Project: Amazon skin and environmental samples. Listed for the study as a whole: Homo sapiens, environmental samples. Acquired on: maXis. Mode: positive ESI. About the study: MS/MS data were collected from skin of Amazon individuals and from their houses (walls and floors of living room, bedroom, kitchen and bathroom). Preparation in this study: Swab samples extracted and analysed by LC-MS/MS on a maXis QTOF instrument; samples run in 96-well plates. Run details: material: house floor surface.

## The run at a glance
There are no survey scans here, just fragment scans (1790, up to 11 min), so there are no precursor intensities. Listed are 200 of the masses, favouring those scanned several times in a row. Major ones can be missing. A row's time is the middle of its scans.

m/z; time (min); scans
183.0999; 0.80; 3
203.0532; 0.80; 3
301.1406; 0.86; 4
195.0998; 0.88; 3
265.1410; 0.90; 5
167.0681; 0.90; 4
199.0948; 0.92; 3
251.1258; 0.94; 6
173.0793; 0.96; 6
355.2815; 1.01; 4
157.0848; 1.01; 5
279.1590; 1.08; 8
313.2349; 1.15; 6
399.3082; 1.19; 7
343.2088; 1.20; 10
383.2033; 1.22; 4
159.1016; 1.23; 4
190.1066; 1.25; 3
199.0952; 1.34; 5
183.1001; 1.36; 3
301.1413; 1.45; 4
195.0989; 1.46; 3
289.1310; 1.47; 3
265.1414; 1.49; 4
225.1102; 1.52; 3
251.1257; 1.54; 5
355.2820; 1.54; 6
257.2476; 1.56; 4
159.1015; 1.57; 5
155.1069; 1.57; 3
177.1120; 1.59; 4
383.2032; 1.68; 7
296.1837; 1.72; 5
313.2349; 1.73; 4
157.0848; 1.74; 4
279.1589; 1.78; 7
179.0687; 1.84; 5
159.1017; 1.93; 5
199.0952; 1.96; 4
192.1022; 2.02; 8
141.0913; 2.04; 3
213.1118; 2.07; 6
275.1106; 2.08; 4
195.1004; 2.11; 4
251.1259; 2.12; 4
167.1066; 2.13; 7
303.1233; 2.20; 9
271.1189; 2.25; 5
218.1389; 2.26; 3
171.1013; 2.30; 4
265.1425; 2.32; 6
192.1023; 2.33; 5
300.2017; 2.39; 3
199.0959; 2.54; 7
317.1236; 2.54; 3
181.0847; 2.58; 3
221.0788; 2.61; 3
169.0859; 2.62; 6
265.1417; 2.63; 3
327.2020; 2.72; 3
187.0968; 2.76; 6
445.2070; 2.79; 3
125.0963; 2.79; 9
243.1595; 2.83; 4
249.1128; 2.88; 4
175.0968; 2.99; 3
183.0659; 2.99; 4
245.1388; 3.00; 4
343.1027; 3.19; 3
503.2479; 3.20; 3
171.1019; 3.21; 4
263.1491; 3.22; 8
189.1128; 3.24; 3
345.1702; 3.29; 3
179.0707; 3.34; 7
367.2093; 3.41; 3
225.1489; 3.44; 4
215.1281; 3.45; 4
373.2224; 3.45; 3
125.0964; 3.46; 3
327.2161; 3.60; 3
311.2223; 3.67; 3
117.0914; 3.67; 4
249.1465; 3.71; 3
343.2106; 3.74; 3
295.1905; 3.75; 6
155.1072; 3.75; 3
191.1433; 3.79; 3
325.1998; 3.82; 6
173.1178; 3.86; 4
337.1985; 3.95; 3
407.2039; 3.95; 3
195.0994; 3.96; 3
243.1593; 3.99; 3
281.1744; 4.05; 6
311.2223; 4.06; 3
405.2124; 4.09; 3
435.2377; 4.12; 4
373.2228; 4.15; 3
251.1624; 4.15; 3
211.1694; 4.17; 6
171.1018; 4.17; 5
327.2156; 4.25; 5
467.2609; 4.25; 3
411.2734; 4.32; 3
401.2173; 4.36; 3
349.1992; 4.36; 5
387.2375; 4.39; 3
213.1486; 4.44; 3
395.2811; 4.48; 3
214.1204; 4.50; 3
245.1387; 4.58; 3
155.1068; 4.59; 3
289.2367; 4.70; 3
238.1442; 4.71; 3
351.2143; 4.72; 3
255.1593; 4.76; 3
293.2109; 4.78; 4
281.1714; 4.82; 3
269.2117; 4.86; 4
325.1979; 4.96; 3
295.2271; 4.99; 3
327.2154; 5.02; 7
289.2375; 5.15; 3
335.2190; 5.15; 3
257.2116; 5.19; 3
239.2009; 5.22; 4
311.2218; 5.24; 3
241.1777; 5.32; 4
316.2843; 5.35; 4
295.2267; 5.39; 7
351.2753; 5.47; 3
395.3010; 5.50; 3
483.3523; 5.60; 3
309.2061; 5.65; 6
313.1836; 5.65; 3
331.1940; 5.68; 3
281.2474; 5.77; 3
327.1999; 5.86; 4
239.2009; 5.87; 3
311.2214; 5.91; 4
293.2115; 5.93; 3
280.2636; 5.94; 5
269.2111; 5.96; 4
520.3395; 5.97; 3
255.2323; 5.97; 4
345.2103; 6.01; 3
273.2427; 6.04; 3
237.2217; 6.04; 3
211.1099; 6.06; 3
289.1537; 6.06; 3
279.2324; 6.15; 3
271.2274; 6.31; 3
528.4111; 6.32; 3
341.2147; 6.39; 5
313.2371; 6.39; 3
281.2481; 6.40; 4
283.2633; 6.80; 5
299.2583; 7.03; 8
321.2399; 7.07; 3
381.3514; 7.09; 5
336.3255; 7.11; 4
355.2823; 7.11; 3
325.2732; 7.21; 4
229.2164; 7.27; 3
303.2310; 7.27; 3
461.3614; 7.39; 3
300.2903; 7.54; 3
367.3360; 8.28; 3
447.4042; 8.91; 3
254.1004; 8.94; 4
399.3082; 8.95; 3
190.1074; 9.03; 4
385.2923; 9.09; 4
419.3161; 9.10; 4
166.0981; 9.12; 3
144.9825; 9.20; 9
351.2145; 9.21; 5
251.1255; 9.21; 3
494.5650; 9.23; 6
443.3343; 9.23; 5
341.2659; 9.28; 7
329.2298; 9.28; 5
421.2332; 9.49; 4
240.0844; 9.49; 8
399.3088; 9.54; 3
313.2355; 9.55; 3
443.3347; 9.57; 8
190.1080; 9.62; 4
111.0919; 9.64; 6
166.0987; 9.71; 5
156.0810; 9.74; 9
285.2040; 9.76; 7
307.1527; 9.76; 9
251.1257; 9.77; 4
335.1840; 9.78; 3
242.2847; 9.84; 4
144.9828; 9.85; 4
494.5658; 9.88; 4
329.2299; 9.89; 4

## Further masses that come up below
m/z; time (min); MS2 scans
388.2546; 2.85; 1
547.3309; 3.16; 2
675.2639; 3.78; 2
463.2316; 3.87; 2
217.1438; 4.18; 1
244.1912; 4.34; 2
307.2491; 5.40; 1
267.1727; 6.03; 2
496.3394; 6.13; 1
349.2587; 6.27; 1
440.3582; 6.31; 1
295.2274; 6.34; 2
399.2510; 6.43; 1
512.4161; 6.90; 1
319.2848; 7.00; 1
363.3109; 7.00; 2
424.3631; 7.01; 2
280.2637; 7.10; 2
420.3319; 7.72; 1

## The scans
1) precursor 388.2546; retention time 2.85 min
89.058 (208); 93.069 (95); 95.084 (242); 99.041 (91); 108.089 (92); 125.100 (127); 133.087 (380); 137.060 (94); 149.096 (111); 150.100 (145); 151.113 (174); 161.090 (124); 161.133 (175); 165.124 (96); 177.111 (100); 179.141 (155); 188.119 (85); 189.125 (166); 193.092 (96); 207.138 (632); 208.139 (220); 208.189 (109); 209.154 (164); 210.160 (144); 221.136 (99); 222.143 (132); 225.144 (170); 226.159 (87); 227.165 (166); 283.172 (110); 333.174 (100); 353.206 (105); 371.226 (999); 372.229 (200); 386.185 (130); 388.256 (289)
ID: Likely Octaethylene glycol, OCCOCCOCCOCCOCCOCCOCCOCCO (C16H34O9, [M+NH4]+). This scan alone may not settle the call. (p = 0.78).
Possible structures for C16H34O9 [M+NH4]+ (probability):
- Octaethylene glycol, OCCOCCOCCOCCOCCOCCOCCOCCO, p=78%
- not listed, p=22%
Peak assignments:
- 388.256 = C16H38NO9+ (precursor)
- 371.226 = C16H35O9+
- 227.165 = C13H23O3+
- 209.154 = C13H21O2+
- 207.138 = C13H19O2+
- 177.111 = C8H17O4+ (piece *CCOCCOCCOCCO)
- 161.133 = C12H17+
- 149.096 = C10H13O+
- 137.060 = C8H9O2+
- 133.087 = C6H13O3+ (piece *CCOCCOCCO)

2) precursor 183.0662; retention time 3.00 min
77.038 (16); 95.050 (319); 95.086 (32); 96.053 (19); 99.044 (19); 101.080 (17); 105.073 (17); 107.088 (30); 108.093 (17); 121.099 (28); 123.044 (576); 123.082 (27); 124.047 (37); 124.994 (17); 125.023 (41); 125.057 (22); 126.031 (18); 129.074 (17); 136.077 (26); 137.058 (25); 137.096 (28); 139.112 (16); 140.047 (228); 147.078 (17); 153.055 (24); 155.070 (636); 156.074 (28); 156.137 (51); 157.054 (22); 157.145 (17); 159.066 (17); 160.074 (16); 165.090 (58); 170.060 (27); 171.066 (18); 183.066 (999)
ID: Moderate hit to Syringaldehyde, COc1cc(C=O)cc(OC)c1O; C9H10O4 as [M+H]+. The formula is firmer than the structure.
Peak assignments:
- 183.066 = C9H11O4+ (precursor)
- 155.070 = C8H11O3+
- 140.047 = C7H8O3+•
- 123.044 = C7H7O2+
- 95.050 = C6H7O+
- 77.038 = C6H5+

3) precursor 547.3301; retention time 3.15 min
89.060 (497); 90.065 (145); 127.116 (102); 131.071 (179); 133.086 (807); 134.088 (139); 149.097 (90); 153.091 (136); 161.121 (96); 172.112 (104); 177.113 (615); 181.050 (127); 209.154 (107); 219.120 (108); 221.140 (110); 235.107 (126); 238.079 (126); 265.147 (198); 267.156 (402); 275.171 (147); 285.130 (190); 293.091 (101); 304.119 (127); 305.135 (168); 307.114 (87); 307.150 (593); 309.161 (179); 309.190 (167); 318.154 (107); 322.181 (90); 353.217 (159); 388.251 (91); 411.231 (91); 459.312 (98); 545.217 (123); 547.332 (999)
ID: Likely dodecaethylene glycol, OCCOCCOCCOCCOCCOCCOCCOCCOCCOCCOCCOCCO (C24H50O13, [M+H]+).

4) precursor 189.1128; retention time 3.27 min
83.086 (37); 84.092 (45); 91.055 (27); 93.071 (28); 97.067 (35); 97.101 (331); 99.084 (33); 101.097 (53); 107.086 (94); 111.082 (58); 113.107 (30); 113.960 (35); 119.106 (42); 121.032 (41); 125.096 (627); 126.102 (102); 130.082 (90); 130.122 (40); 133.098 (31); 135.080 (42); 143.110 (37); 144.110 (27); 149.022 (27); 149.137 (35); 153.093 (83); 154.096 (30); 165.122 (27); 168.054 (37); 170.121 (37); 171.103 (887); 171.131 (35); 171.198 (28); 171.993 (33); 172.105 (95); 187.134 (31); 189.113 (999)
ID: [M+H]+ of C9H16O4. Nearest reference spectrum Azelaic acid, O=C(O)CCCCCCCC(=O)O; the fit is partial, so an isomer is as likely.
Peak assignments:
- 189.113 = C9H17O4+ (precursor)
- 171.103 = C9H15O3+
- 135.080 = C9H11O+
- 125.096 = C8H13O+
- 119.106 = C6H15O2+
- 107.086 = C8H11+
- 101.097 = C6H13O+
- 97.101 = C7H13+
- 93.071 = C7H9+
- 83.086 = C6H11+

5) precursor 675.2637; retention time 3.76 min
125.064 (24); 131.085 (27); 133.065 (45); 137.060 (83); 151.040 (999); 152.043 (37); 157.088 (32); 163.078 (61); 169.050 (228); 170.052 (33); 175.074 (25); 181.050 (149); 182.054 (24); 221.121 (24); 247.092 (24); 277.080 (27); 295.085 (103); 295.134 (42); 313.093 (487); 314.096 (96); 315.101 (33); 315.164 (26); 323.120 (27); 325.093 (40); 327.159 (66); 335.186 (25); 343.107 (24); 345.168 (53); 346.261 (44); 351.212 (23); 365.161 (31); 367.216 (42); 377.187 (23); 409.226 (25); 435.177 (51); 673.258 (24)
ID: [M+H]+ of C34H42O14; a weak lead is COc1cc(CC(CO)C(CO)Cc2ccc(OC3OC(COC(=O)c4ccc(O)c(OC)c4)C(O)C(O)C3O)c(OC)c2)ccc1O or something close to it. (p = 0.56).
Peak assignments:
- 345.168 = C20H25O5+
- 327.159 = C20H23O4+
- 325.093 = C15H17O8+
- 313.093 = C14H17O8+
- 295.134 = C19H19O3+
- 181.050 = C9H9O4+
- 169.050 = C8H9O4+
- 151.040 = C8H7O3+
- 137.060 = C8H9O2+
- 133.065 = C9H9O+

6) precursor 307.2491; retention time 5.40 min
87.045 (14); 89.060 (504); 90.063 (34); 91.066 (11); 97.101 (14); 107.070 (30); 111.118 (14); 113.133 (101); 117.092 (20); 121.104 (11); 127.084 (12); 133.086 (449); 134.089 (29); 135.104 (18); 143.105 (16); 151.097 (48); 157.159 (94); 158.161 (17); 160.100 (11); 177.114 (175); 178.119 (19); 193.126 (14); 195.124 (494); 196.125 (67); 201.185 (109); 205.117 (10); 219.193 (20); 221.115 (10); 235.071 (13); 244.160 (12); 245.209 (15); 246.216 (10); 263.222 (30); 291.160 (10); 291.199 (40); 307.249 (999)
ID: [M+H]+ of C16H34O5; best candidate, uncertain: CCCCCCCCOCCOCCOCCOCCO. (p = 0.57).
Possible structures for C16H34O5 [M+H]+ (probability):
- CCCCCCCCOCCOCCOCCOCCO, p=57%
- not listed, p=43%
Peak assignments:
- 307.249 = C16H35O5+ (precursor)
- 263.222 = C14H31O4+
- 201.185 = C12H25O2+
- 157.159 = C10H21O+
- 151.097 = C6H15O4+
- 133.086 = C6H13O3+
- 113.133 = C8H17+
- 107.070 = C4H11O3+
- 89.060 = C4H9O2+

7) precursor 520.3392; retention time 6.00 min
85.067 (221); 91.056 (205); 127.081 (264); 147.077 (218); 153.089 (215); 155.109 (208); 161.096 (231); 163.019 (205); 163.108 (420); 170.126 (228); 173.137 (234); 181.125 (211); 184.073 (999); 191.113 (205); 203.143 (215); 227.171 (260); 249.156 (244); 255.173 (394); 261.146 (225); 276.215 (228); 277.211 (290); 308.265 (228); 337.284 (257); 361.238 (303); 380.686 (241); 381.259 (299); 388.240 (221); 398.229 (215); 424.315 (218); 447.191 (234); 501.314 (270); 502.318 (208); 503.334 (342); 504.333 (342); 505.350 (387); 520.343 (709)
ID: lysophosphatidylcholine; LPC 18:2; C26H50NO7P; [M+H]+. The chain is known only by its carbons and double bonds.
Peak assignments:
- 520.343 = C26H51NO7P+ (precursor)
- 398.229 = C17H37NO7P+
- 276.215 = C14H30NO4+
- 203.143 = C14H19O+
- 184.073 = C5H15NO4P+
- 161.096 = C11H13O+

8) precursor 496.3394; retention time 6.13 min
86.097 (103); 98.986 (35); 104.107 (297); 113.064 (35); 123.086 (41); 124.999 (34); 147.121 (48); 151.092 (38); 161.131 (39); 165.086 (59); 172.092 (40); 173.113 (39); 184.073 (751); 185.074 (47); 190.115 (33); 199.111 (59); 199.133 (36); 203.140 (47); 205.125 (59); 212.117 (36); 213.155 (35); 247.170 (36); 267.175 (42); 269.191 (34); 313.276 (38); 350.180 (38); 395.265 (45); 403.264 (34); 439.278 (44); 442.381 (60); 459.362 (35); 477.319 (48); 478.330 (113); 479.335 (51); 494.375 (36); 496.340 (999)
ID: lysophosphatidylcholine; LPC 16:0; C24H50NO7P; [M+H]+.
Peak assignments:
- 496.340 = C24H51NO7P+ (precursor)
- 478.330 = C24H49NO6P+
- 269.191 = C19H25O+
- 267.175 = C19H23O+
- 247.170 = C16H23O2+
- 199.133 = C11H19O3+
- 199.111 = C14H15O+
- 184.073 = C5H15NO4P+
- 124.999 = C2H6O4P+
- 104.107 = C5H14NO+
- 86.097 = C5H12N+

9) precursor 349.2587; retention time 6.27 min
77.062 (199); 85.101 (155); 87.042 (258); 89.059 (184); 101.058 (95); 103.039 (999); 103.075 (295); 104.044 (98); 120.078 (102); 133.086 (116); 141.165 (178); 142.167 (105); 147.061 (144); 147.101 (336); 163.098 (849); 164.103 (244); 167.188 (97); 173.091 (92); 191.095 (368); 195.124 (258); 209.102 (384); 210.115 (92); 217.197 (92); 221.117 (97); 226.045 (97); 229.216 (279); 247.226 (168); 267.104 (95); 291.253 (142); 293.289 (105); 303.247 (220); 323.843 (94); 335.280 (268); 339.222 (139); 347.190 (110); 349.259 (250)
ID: [M+H]+ of C18H36O6; probably 2-[2-[2-(2-decoxyethoxy)ethoxy]ethoxy]acetic acid, CCCCCCCCCCOCCOCCOCCOCC(=O)O or a near isomer. (p = 0.73).
Peak assignments:
- 349.259 = C18H37O6+ (precursor)
- 291.253 = C16H35O4+
- 247.226 = C14H31O3+
- 229.216 = C14H29O2+
- 209.102 = C8H17O6+
- 195.124 = C8H19O5+
- 147.101 = C7H15O3+
- 141.165 = C10H21+
- 133.086 = C6H13O3+
- 103.075 = C5H11O2+
- 103.039 = C4H7O3+
- 89.059 = C4H9O2+
- 85.101 = C6H13+

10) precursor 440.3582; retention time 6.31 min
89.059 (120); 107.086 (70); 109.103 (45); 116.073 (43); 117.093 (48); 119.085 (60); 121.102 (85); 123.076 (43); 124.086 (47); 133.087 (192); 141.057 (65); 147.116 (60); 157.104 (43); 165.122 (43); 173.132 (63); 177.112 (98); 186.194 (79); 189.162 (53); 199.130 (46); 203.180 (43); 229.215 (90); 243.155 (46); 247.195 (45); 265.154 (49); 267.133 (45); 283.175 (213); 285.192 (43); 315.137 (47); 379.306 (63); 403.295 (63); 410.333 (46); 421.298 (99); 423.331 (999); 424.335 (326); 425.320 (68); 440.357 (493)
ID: [M+NH4]+ of C22H46O7; a weak lead is CCCCCCCCCCOCCOCCOCCOCCOCCOCCO or something close to it. This scan alone may not settle the call. (p = 0.56).
Peak assignments:
- 440.357 = C22H50NO7+ (precursor)
- 423.331 = C22H47O7+
- 379.306 = C20H43O6+
- 283.175 = C12H27O7+
- 229.215 = C14H29O2+
- 203.180 = C15H23+
- 177.112 = C8H17O4+
- 173.132 = C13H17+
- 147.116 = C11H15+
- 133.087 = C6H13O3+
- 121.102 = C9H13+
- 119.085 = C9H11+
- 107.086 = C8H11+
- 89.059 = C4H9O2+

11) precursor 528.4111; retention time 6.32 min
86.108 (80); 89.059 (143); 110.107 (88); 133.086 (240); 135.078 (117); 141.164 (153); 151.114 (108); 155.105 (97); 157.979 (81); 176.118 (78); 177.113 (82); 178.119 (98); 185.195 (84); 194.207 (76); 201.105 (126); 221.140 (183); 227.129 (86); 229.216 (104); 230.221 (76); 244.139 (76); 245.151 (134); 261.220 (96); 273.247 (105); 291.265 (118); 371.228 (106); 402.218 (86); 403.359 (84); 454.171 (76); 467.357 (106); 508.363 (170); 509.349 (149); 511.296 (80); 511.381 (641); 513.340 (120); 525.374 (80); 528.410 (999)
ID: [M+NH4]+ of C26H54O9; probably CCCCCCCCCCOCCOCCOCCOCCOCCOCCOCCOCCO or a near isomer.

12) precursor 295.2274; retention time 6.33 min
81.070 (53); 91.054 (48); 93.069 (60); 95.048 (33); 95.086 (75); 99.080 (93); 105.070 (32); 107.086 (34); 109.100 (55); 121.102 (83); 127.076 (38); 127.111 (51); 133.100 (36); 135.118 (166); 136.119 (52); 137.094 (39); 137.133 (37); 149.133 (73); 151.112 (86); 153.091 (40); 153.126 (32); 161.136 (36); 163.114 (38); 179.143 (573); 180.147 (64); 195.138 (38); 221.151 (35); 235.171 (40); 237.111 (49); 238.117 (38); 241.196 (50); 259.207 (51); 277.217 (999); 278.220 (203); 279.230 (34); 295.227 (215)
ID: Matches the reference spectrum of FA 18:3;O: C18H30O3, ion [M+H]+. Only the carbons, unsaturation and extra oxygens of the chain are known.
Peak assignments:
- 295.227 = C18H31O3+ (precursor)
- 277.217 = C18H29O2+
- 259.207 = C18H27O+
- 195.138 = C12H19O2+
- 179.143 = C12H19O+
- 151.112 = C10H15O+
- 149.133 = C11H17+
- 133.100 = C10H13+
- 121.102 = C9H13+
- 107.086 = C8H11+
- 105.070 = C8H9+
- 99.080 = C6H11O+
- 95.086 = C7H11+
- 93.069 = C7H9+
- 91.054 = C7H7+
- 81.070 = C6H9+

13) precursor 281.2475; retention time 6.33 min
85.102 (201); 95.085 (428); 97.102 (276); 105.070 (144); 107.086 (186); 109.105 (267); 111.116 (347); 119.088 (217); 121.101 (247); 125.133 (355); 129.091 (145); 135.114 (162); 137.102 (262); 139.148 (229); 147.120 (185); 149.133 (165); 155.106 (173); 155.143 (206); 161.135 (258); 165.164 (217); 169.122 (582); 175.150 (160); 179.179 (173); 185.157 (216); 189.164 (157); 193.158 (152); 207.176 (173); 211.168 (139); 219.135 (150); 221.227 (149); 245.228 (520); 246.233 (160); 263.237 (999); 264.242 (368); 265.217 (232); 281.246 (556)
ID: [M+H]+ of FA 18:2, C18H32O2. (p = 0.93).
Peak assignments:
- 281.246 = C18H33O2+ (precursor)
- 265.217 = C17H29O2+
- 263.237 = C18H31O+
- 221.227 = C16H29+
- 211.168 = C13H23O2+
- 207.176 = C14H23O+
- 193.158 = C13H21O+
- 179.179 = C13H23+
- 169.122 = C10H17O2+
- 165.164 = C12H21+
- 155.143 = C10H19O+
- 155.106 = C9H15O2+
- 149.133 = C11H17+
- 139.148 = C10H19+
- 129.091 = C7H13O2+
- 125.133 = C9H17+
- 121.101 = C9H13+
- 107.086 = C8H11+
- 105.070 = C8H9+
- 97.102 = C7H13+
- 95.085 = C7H11+
- 85.102 = C6H13+

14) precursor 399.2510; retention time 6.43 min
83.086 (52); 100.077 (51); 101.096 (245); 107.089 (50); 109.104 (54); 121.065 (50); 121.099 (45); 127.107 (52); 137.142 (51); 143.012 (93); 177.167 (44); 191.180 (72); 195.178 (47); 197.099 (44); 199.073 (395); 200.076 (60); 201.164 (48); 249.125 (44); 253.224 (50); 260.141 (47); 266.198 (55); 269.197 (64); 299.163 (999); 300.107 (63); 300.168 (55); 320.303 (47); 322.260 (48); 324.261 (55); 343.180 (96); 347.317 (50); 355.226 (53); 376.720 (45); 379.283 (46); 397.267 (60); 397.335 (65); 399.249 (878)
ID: [M+H]+ of C18H39O7P; probably Tri(butoxyethyl)phosphate, CCCCOCCOP(=O)(OCCOCCCC)OCCOCCCC or a near isomer. (p = 0.90).
Possible structures for C18H39O7P [M+H]+ (probability):
- Tri(butoxyethyl)phosphate, CCCCOCCOP(=O)(OCCOCCCC)OCCOCCCC, p=53%
- tris[1-(2-methylpropoxy)ethyl] phosphate, CC(C)COC(C)OP(=O)(OC(C)OCC(C)C)OC(C)OCC(C)C, p=10%
- not listed, p=37%
Peak assignments:
- 399.249 = C18H40O7P+ (precursor)
- 355.226 = C16H36O6P+
- 299.163 = C12H28O6P+
- 201.164 = C15H21+
- 199.073 = C6H16O5P+
- 191.180 = C14H23+
- 121.065 = C8H9O+
- 101.096 = C6H13O+
- 83.086 = C6H11+

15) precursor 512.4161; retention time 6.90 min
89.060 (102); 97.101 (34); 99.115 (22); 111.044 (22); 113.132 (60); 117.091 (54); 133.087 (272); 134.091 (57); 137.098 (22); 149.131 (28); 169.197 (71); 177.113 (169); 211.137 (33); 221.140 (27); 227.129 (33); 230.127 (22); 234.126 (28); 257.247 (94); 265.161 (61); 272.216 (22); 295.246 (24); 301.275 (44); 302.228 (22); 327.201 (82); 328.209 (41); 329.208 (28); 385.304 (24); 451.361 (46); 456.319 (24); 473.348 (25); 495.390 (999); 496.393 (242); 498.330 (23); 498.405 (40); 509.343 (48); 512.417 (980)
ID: [M+NH4]+ of C26H54O8; a weak lead is Dodecylheptaglycol, CCCCCCCCCCCCOCCOCCOCCOCCOCCOCCOCCO or something close to it. (p = 0.67).
Peak assignments:
- 512.417 = C26H58NO8+ (precursor)
- 495.390 = C26H55O8+
- 451.361 = C24H51O7+
- 327.201 = C14H31O8+
- 257.247 = C16H33O2+
- 177.113 = C8H17O4+
- 133.087 = C6H13O3+
- 117.091 = C6H13O2+
- 113.132 = C8H17+
- 89.060 = C4H9O2+

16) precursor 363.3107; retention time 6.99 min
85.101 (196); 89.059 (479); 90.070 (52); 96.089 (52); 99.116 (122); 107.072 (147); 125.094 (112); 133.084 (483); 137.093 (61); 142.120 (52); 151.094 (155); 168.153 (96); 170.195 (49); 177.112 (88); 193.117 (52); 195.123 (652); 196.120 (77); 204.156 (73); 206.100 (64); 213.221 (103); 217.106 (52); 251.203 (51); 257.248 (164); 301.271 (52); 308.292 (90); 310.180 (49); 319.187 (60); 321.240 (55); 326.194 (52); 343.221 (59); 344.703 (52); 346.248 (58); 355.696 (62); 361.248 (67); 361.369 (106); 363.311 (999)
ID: [M+H]+ of C20H42O5; a weak lead is 3,6,9,12-Tetraoxatetracosan-1-ol, CCCCCCCCCCCCOCCOCCOCCOCCO or something close to it. (p = 0.63). Class: Organooxygen compounds.
Possible structures for C20H42O5 [M+H]+ (probability):
- 3,6,9,12-Tetraoxatetracosan-1-ol, CCCCCCCCCCCCOCCOCCOCCOCCO, p=21%
- 2-[2-[2-[2-(4-methylundecoxy)ethoxy]ethoxy]ethoxy]ethanol, CCCCCCCC(C)CCCOCCOCCOCCOCCO, p=12%
- 2-[2-[2-[2-(8-methylundecoxy)ethoxy]ethoxy]ethoxy]ethanol, CCCC(C)CCCCCCCOCCOCCOCCOCCO, p=4%
- 2-[2-[2-[2-(7-ethyldecoxy)ethoxy]ethoxy]ethoxy]ethanol, CCCC(CC)CCCCCCOCCOCCOCCOCCO, p=3%
- not listed, p=60%
Peak assignments:
- 363.311 = C20H43O5+ (precursor)
- 257.248 = C16H33O2+
- 213.221 = C14H29O+
- 195.123 = C8H19O5+
- 99.116 = C7H15+
- 85.101 = C6H13+

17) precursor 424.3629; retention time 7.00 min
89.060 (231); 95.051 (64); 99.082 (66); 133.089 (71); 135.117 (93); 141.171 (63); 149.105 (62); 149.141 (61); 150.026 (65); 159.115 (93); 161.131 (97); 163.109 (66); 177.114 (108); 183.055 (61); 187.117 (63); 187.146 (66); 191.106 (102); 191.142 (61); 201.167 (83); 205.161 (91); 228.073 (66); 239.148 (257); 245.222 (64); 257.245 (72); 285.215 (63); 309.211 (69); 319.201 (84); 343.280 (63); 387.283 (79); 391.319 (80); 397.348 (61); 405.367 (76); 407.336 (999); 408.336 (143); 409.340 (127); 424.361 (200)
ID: [M+NH4]+ of C22H46O6; probably Laureth-5, CCCCCCCCCCCCOCCOCCOCCOCCOCCO or a near isomer. (p = 0.83).
Peak assignments:
- 424.361 = C22H50NO6+ (precursor)
- 407.336 = C22H47O6+
- 239.148 = C10H23O6+
- 135.117 = C10H15+

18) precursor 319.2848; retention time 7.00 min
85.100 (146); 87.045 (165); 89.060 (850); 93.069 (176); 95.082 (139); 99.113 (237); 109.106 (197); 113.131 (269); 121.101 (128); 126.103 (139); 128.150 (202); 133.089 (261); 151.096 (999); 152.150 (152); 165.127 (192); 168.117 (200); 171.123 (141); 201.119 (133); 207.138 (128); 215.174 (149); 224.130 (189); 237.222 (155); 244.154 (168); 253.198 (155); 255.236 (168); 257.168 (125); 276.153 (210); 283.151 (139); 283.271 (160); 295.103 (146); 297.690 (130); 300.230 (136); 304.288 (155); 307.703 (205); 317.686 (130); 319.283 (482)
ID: [M+H]+ of C18H38O4; a weak lead is Triethylene Glycol Monododecyl Ether, CCCCCCCCCCCCOCCOCCOCCO or something close to it. Much of the strong signal is not assigned to this ion.

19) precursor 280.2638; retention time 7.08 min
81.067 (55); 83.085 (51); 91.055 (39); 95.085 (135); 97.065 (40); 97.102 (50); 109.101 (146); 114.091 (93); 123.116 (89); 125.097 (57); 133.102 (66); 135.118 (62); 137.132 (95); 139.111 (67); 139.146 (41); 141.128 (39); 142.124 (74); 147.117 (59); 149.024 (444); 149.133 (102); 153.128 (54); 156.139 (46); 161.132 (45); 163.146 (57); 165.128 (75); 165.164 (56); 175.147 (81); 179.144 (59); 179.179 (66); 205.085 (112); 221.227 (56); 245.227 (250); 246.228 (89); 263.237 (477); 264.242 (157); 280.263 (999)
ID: A weak lead: FA 18:2 amide, C18H33NO, [M+H]+. (p = 0.69).
Peak assignments:
- 280.263 = C18H34NO+ (precursor)
- 263.237 = C18H31O+
- 245.227 = C18H29+
- 221.227 = C16H29+
- 179.179 = C13H23+
- 179.144 = C12H19O+
- 165.164 = C12H21+
- 165.128 = C11H17O+
- 156.139 = C9H18NO+
- 153.128 = C10H17O+
- 149.133 = C11H17+
- 147.117 = C11H15+
- 141.128 = C9H17O+
- 139.111 = C9H15O+
- 137.132 = C10H17+
- 125.097 = C8H13O+
- 123.116 = C9H15+
- 114.091 = C6H12NO+
- 109.101 = C8H13+
- 97.102 = C7H13+
- 97.065 = C6H9O+
- 95.085 = C7H11+
- 91.055 = C7H7+
- 83.085 = C6H11+

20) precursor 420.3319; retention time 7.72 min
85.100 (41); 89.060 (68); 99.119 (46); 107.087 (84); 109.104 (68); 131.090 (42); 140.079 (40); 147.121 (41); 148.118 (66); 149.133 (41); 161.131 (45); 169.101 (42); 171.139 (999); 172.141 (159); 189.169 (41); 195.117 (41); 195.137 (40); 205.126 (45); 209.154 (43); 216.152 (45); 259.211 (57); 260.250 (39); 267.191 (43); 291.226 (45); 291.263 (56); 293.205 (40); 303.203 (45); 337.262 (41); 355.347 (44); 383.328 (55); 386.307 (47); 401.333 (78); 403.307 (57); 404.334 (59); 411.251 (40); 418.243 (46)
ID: [M+NH4]+ of C22H42O6; a weak lead is Triethylene glycol bis(2-ethylhexanoate), CCCCC(CC)C(=O)OCCOCCOCCOC(=O)C(CC)CCCC or something close to it. (p = 0.57).
Possible structures for C22H42O6 [M+NH4]+ (probability):
- Triethylene glycol bis(2-ethylhexanoate), CCCCC(CC)C(=O)OCCOCCOCCOC(=O)C(CC)CCCC, p=15%
- not listed, p=85%
Peak assignments:
- 403.307 = C22H43O6+
- 209.154 = C13H21O2+
- 195.117 = C15H15+
- 171.139 = C10H19O2+
- 169.101 = C13H13+
- 149.133 = C11H17+

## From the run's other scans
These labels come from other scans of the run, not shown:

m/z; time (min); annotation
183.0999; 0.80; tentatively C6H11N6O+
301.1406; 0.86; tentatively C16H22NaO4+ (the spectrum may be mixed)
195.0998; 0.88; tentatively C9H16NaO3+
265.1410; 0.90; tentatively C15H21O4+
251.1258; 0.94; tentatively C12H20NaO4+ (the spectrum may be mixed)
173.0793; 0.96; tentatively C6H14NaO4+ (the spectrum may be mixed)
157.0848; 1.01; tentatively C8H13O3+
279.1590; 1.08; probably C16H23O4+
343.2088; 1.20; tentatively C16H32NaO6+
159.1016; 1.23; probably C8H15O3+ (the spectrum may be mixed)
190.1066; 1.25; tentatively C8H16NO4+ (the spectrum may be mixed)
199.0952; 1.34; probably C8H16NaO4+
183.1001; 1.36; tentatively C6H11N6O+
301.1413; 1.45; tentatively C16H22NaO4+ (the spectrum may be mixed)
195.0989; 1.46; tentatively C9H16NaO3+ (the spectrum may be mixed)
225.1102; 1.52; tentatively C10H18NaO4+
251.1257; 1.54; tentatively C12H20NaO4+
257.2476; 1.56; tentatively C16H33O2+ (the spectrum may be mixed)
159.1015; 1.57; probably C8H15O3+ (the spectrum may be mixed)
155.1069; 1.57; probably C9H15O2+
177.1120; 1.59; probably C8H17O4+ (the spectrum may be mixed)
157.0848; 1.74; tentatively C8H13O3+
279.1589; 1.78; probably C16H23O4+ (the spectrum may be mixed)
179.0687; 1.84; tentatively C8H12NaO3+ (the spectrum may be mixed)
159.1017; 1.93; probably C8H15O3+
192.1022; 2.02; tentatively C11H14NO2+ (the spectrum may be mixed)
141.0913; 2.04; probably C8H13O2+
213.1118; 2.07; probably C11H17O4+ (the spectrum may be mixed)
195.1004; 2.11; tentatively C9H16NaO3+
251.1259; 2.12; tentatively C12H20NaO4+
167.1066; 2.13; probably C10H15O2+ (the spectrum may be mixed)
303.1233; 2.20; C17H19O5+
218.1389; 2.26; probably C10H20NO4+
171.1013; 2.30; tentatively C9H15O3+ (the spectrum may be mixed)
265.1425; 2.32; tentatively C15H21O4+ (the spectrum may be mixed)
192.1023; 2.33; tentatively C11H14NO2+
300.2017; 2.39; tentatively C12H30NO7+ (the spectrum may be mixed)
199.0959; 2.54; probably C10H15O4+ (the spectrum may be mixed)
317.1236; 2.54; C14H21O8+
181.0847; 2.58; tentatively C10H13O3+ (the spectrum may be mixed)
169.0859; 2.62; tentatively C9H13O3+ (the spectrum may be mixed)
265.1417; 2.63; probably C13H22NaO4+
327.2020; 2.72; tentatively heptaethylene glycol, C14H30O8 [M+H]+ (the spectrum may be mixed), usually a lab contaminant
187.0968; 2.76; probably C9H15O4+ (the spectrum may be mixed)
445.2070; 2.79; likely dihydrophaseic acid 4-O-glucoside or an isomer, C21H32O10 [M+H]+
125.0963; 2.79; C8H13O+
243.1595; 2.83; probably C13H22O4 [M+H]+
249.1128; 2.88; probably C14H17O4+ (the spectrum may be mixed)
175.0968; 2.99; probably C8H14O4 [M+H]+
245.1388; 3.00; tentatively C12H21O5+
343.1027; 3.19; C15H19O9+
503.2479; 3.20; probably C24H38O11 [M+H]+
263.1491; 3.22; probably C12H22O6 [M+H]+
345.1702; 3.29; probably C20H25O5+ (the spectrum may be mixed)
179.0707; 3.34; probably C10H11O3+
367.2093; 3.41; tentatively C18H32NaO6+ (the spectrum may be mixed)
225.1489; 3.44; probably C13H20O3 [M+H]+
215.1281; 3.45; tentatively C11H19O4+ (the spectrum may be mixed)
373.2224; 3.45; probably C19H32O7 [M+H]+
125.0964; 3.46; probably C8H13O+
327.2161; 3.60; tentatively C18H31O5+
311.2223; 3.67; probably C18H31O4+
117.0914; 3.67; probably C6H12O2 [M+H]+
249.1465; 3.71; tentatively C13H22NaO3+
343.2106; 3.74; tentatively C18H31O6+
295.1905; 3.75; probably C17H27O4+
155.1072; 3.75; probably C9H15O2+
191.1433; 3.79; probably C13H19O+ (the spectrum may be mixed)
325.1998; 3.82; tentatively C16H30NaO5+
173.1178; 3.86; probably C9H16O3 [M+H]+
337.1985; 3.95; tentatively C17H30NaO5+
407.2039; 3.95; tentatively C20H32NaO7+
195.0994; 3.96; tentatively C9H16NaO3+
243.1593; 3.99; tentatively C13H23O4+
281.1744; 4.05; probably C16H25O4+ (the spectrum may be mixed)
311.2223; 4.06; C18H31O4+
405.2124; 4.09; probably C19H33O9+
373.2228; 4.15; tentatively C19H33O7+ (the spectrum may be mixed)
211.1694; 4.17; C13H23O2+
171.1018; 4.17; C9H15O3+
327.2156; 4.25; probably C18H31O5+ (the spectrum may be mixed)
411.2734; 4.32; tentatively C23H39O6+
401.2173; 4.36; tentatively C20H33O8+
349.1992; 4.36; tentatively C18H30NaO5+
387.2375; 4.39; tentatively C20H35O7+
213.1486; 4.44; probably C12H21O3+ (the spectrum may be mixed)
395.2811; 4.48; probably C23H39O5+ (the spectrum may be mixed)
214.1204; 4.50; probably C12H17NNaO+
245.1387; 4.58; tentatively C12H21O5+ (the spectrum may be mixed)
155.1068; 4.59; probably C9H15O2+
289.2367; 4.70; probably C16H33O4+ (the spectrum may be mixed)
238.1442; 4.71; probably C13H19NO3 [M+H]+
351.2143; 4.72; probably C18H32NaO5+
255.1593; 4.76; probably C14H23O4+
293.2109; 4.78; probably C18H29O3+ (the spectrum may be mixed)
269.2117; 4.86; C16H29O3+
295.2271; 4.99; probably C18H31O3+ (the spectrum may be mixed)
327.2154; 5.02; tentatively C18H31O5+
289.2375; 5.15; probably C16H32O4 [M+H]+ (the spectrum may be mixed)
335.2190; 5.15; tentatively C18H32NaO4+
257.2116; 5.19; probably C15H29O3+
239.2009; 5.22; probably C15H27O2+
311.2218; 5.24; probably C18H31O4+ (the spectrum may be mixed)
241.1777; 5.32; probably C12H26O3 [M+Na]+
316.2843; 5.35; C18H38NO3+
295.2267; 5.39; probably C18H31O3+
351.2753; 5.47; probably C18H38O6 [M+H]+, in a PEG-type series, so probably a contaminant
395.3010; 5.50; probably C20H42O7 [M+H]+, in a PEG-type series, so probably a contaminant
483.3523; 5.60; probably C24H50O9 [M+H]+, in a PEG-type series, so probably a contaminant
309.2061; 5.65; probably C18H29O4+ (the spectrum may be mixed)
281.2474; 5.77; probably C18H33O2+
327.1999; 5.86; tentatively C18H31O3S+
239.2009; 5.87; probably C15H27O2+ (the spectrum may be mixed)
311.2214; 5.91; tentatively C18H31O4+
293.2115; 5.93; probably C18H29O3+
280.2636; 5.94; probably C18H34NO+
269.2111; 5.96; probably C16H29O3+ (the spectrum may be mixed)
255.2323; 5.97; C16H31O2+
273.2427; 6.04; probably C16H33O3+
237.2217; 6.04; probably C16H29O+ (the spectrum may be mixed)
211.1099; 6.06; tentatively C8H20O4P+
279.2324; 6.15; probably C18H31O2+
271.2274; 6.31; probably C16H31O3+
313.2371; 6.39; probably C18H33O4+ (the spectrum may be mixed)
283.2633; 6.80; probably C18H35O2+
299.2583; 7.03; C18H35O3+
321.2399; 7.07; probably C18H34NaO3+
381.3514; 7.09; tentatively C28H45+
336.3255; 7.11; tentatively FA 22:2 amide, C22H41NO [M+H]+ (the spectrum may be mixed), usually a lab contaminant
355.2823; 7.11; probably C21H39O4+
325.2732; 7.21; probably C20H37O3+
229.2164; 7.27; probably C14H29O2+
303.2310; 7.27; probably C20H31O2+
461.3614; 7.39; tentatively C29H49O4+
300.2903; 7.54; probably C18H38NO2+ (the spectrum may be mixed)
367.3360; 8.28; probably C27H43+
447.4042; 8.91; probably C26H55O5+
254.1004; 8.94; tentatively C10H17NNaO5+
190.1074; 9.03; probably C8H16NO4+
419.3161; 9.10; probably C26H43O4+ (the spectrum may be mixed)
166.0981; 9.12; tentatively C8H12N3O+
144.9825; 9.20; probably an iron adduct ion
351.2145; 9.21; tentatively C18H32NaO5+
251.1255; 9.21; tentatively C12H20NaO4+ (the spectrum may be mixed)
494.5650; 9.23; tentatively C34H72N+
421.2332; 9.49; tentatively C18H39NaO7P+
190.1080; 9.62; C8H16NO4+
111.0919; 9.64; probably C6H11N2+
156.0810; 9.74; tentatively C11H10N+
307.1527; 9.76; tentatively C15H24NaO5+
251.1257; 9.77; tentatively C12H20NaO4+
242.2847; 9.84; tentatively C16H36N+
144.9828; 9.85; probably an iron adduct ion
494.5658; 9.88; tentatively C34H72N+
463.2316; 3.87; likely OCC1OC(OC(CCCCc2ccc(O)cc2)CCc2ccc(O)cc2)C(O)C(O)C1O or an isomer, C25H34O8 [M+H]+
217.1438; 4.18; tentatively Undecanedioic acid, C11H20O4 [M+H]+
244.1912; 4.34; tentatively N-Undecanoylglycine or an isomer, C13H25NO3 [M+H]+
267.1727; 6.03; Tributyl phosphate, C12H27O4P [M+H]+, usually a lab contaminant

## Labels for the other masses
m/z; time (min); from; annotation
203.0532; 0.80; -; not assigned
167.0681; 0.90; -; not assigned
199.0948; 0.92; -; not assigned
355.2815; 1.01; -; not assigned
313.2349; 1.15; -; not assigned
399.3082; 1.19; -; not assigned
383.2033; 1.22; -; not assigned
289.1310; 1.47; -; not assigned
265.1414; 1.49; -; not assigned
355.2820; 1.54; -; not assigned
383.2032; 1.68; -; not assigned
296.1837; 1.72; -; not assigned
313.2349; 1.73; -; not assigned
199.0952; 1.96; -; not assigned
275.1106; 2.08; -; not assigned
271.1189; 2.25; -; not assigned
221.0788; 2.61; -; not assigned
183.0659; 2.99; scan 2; tentatively Syringaldehyde or an isomer, C9H10O4 [M+H]+
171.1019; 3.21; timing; probably [M+H-H2O]+ of the molecule that gives 189.1128 (tentatively Azelaic acid or an isomer)
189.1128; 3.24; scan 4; tentatively Azelaic acid or an isomer, C9H16O4 [M+H]+
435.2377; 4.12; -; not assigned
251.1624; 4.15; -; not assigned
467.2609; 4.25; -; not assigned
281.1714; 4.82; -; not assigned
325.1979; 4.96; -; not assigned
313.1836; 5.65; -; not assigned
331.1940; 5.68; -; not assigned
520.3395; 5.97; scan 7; LPC 18:2, C26H50NO7P [M+H]+
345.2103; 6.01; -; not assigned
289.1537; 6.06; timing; probably [M+Na]+ of the molecule that gives 267.1727 (Tributyl phosphate), usually a lab contaminant
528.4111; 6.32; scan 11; likely CCCCCCCCCCOCCOCCOCCOCCOCCOCCOCCOCCO or an isomer, C26H54O9 [M+NH4]+, usually a lab contaminant
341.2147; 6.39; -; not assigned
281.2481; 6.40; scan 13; FA 18:2, C18H32O2 [M+H]+
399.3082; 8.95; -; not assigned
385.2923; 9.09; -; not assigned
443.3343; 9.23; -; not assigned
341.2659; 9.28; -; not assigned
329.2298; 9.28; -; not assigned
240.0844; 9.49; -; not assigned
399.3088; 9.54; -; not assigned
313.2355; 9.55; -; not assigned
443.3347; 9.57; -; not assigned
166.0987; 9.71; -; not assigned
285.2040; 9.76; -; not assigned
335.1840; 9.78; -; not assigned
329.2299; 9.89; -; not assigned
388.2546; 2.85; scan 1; likely Octaethylene glycol, C16H34O9 [M+NH4]+, usually a lab contaminant
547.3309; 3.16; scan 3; likely dodecaethylene glycol, C24H50O13 [M+H]+, usually a lab contaminant
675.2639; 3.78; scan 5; tentatively COc1cc(CC(CO)C(CO)Cc2ccc(OC3OC(COC(=O)c4ccc(O)c(OC)c4)C(O)C(O)C3O)c(OC)c2)ccc1O or an isomer, C34H42O14 [M+H]+
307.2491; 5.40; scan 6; tentatively CCCCCCCCOCCOCCOCCOCCO, C16H34O5 [M+H]+, usually a lab contaminant
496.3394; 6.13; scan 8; LPC 16:0, C24H50NO7P [M+H]+
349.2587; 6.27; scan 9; likely 2-[2-[2-(2-decoxyethoxy)ethoxy]ethoxy]acetic acid or an isomer, C18H36O6 [M+H]+, usually a lab contaminant
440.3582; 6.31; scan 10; tentatively CCCCCCCCCCOCCOCCOCCOCCOCCOCCO or an isomer, C22H46O7 [M+NH4]+, usually a lab contaminant
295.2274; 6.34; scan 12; putatively FA 18:3;O, C18H30O3 [M+H]+
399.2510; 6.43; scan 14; likely Tri(butoxyethyl)phosphate or an isomer, C18H39O7P [M+H]+, usually a lab contaminant
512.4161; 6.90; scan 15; tentatively Dodecylheptaglycol or an isomer, C26H54O8 [M+NH4]+, usually a lab contaminant
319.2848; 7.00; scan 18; tentatively Triethylene Glycol Monododecyl Ether or an isomer, C18H38O4 [M+H]+ (the spectrum may be mixed), usually a lab contaminant
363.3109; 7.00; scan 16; tentatively 3,6,9,12-Tetraoxatetracosan-1-ol or an isomer, C20H42O5 [M+H]+, usually a lab contaminant
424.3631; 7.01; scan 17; likely Laureth-5 or an isomer, C22H46O6 [M+NH4]+, usually a lab contaminant
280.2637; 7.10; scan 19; tentatively FA 18:2 amide, C18H33NO [M+H]+
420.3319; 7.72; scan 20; tentatively Triethylene glycol bis(2-ethylhexanoate) or an isomer, C22H42O6 [M+NH4]+, usually a lab contaminant

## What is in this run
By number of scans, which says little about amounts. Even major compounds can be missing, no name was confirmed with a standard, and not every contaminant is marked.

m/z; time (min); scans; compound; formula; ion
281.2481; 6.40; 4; FA 18:2; C18H32O2; [M+H]+
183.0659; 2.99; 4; tentatively Syringaldehyde or an isomer; C9H10O4; [M+H]+
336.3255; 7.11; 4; tentatively FA 22:2 amide (the spectrum may be mixed), usually a lab contaminant; C22H41NO; [M+H]+
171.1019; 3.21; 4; tentatively Azelaic acid or an isomer; C9H16O4; probably [M+H-H2O]+
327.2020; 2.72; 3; tentatively heptaethylene glycol (the spectrum may be mixed), usually a lab contaminant; C14H30O8; [M+H]+
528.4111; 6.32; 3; likely CCCCCCCCCCOCCOCCOCCOCCOCCOCCOCCOCCO or an isomer, usually a lab contaminant; C26H54O9; [M+NH4]+
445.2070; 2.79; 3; likely dihydrophaseic acid 4-O-glucoside or an isomer; C21H32O10; [M+H]+
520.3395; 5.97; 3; LPC 18:2; C26H50NO7P; [M+H]+
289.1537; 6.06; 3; Tributyl phosphate, usually a lab contaminant; C12H27O4P; probably [M+Na]+
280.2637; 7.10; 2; tentatively FA 18:2 amide; C18H33NO; [M+H]+
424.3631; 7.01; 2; likely Laureth-5 or an isomer, usually a lab contaminant; C22H46O6; [M+NH4]+
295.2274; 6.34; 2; putatively FA 18:3;O; C18H30O3; [M+H]+
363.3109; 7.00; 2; tentatively 3,6,9,12-Tetraoxatetracosan-1-ol or an isomer, usually a lab contaminant; C20H42O5; [M+H]+
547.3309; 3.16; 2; likely dodecaethylene glycol, usually a lab contaminant; C24H50O13; [M+H]+
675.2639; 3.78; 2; tentatively COc1cc(CC(CO)C(CO)Cc2ccc(OC3OC(COC(=O)c4ccc(O)c(OC)c4)C(O)C(O)C3O)c(OC)c2)ccc1O or an isomer; C34H42O14; [M+H]+
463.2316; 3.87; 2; likely OCC1OC(OC(CCCCc2ccc(O)cc2)CCc2ccc(O)cc2)C(O)C(O)C1O or an isomer; C25H34O8; [M+H]+
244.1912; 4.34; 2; tentatively N-Undecanoylglycine or an isomer; C13H25NO3; [M+H]+
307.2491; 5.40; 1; tentatively CCCCCCCCOCCOCCOCCOCCO, usually a lab contaminant; C16H34O5; [M+H]+
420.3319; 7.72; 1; tentatively Triethylene glycol bis(2-ethylhexanoate) or an isomer, usually a lab contaminant; C22H42O6; [M+NH4]+
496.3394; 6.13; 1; LPC 16:0; C24H50NO7P; [M+H]+
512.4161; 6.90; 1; tentatively Dodecylheptaglycol or an isomer, usually a lab contaminant; C26H54O8; [M+NH4]+
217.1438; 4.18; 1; tentatively Undecanedioic acid; C11H20O4; [M+H]+
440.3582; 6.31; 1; tentatively CCCCCCCCCCOCCOCCOCCOCCOCCOCCO or an isomer, usually a lab contaminant; C22H46O7; [M+NH4]+
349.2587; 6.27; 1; likely 2-[2-[2-(2-decoxyethoxy)ethoxy]ethoxy]acetic acid or an isomer, usually a lab contaminant; C18H36O6; [M+H]+
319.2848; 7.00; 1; tentatively Triethylene Glycol Monododecyl Ether or an isomer (the spectrum may be mixed), usually a lab contaminant; C18H38O4; [M+H]+
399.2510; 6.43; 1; likely Tri(butoxyethyl)phosphate or an isomer, usually a lab contaminant; C18H39O7P; [M+H]+
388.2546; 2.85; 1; likely Octaethylene glycol, usually a lab contaminant; C16H34O9; [M+NH4]+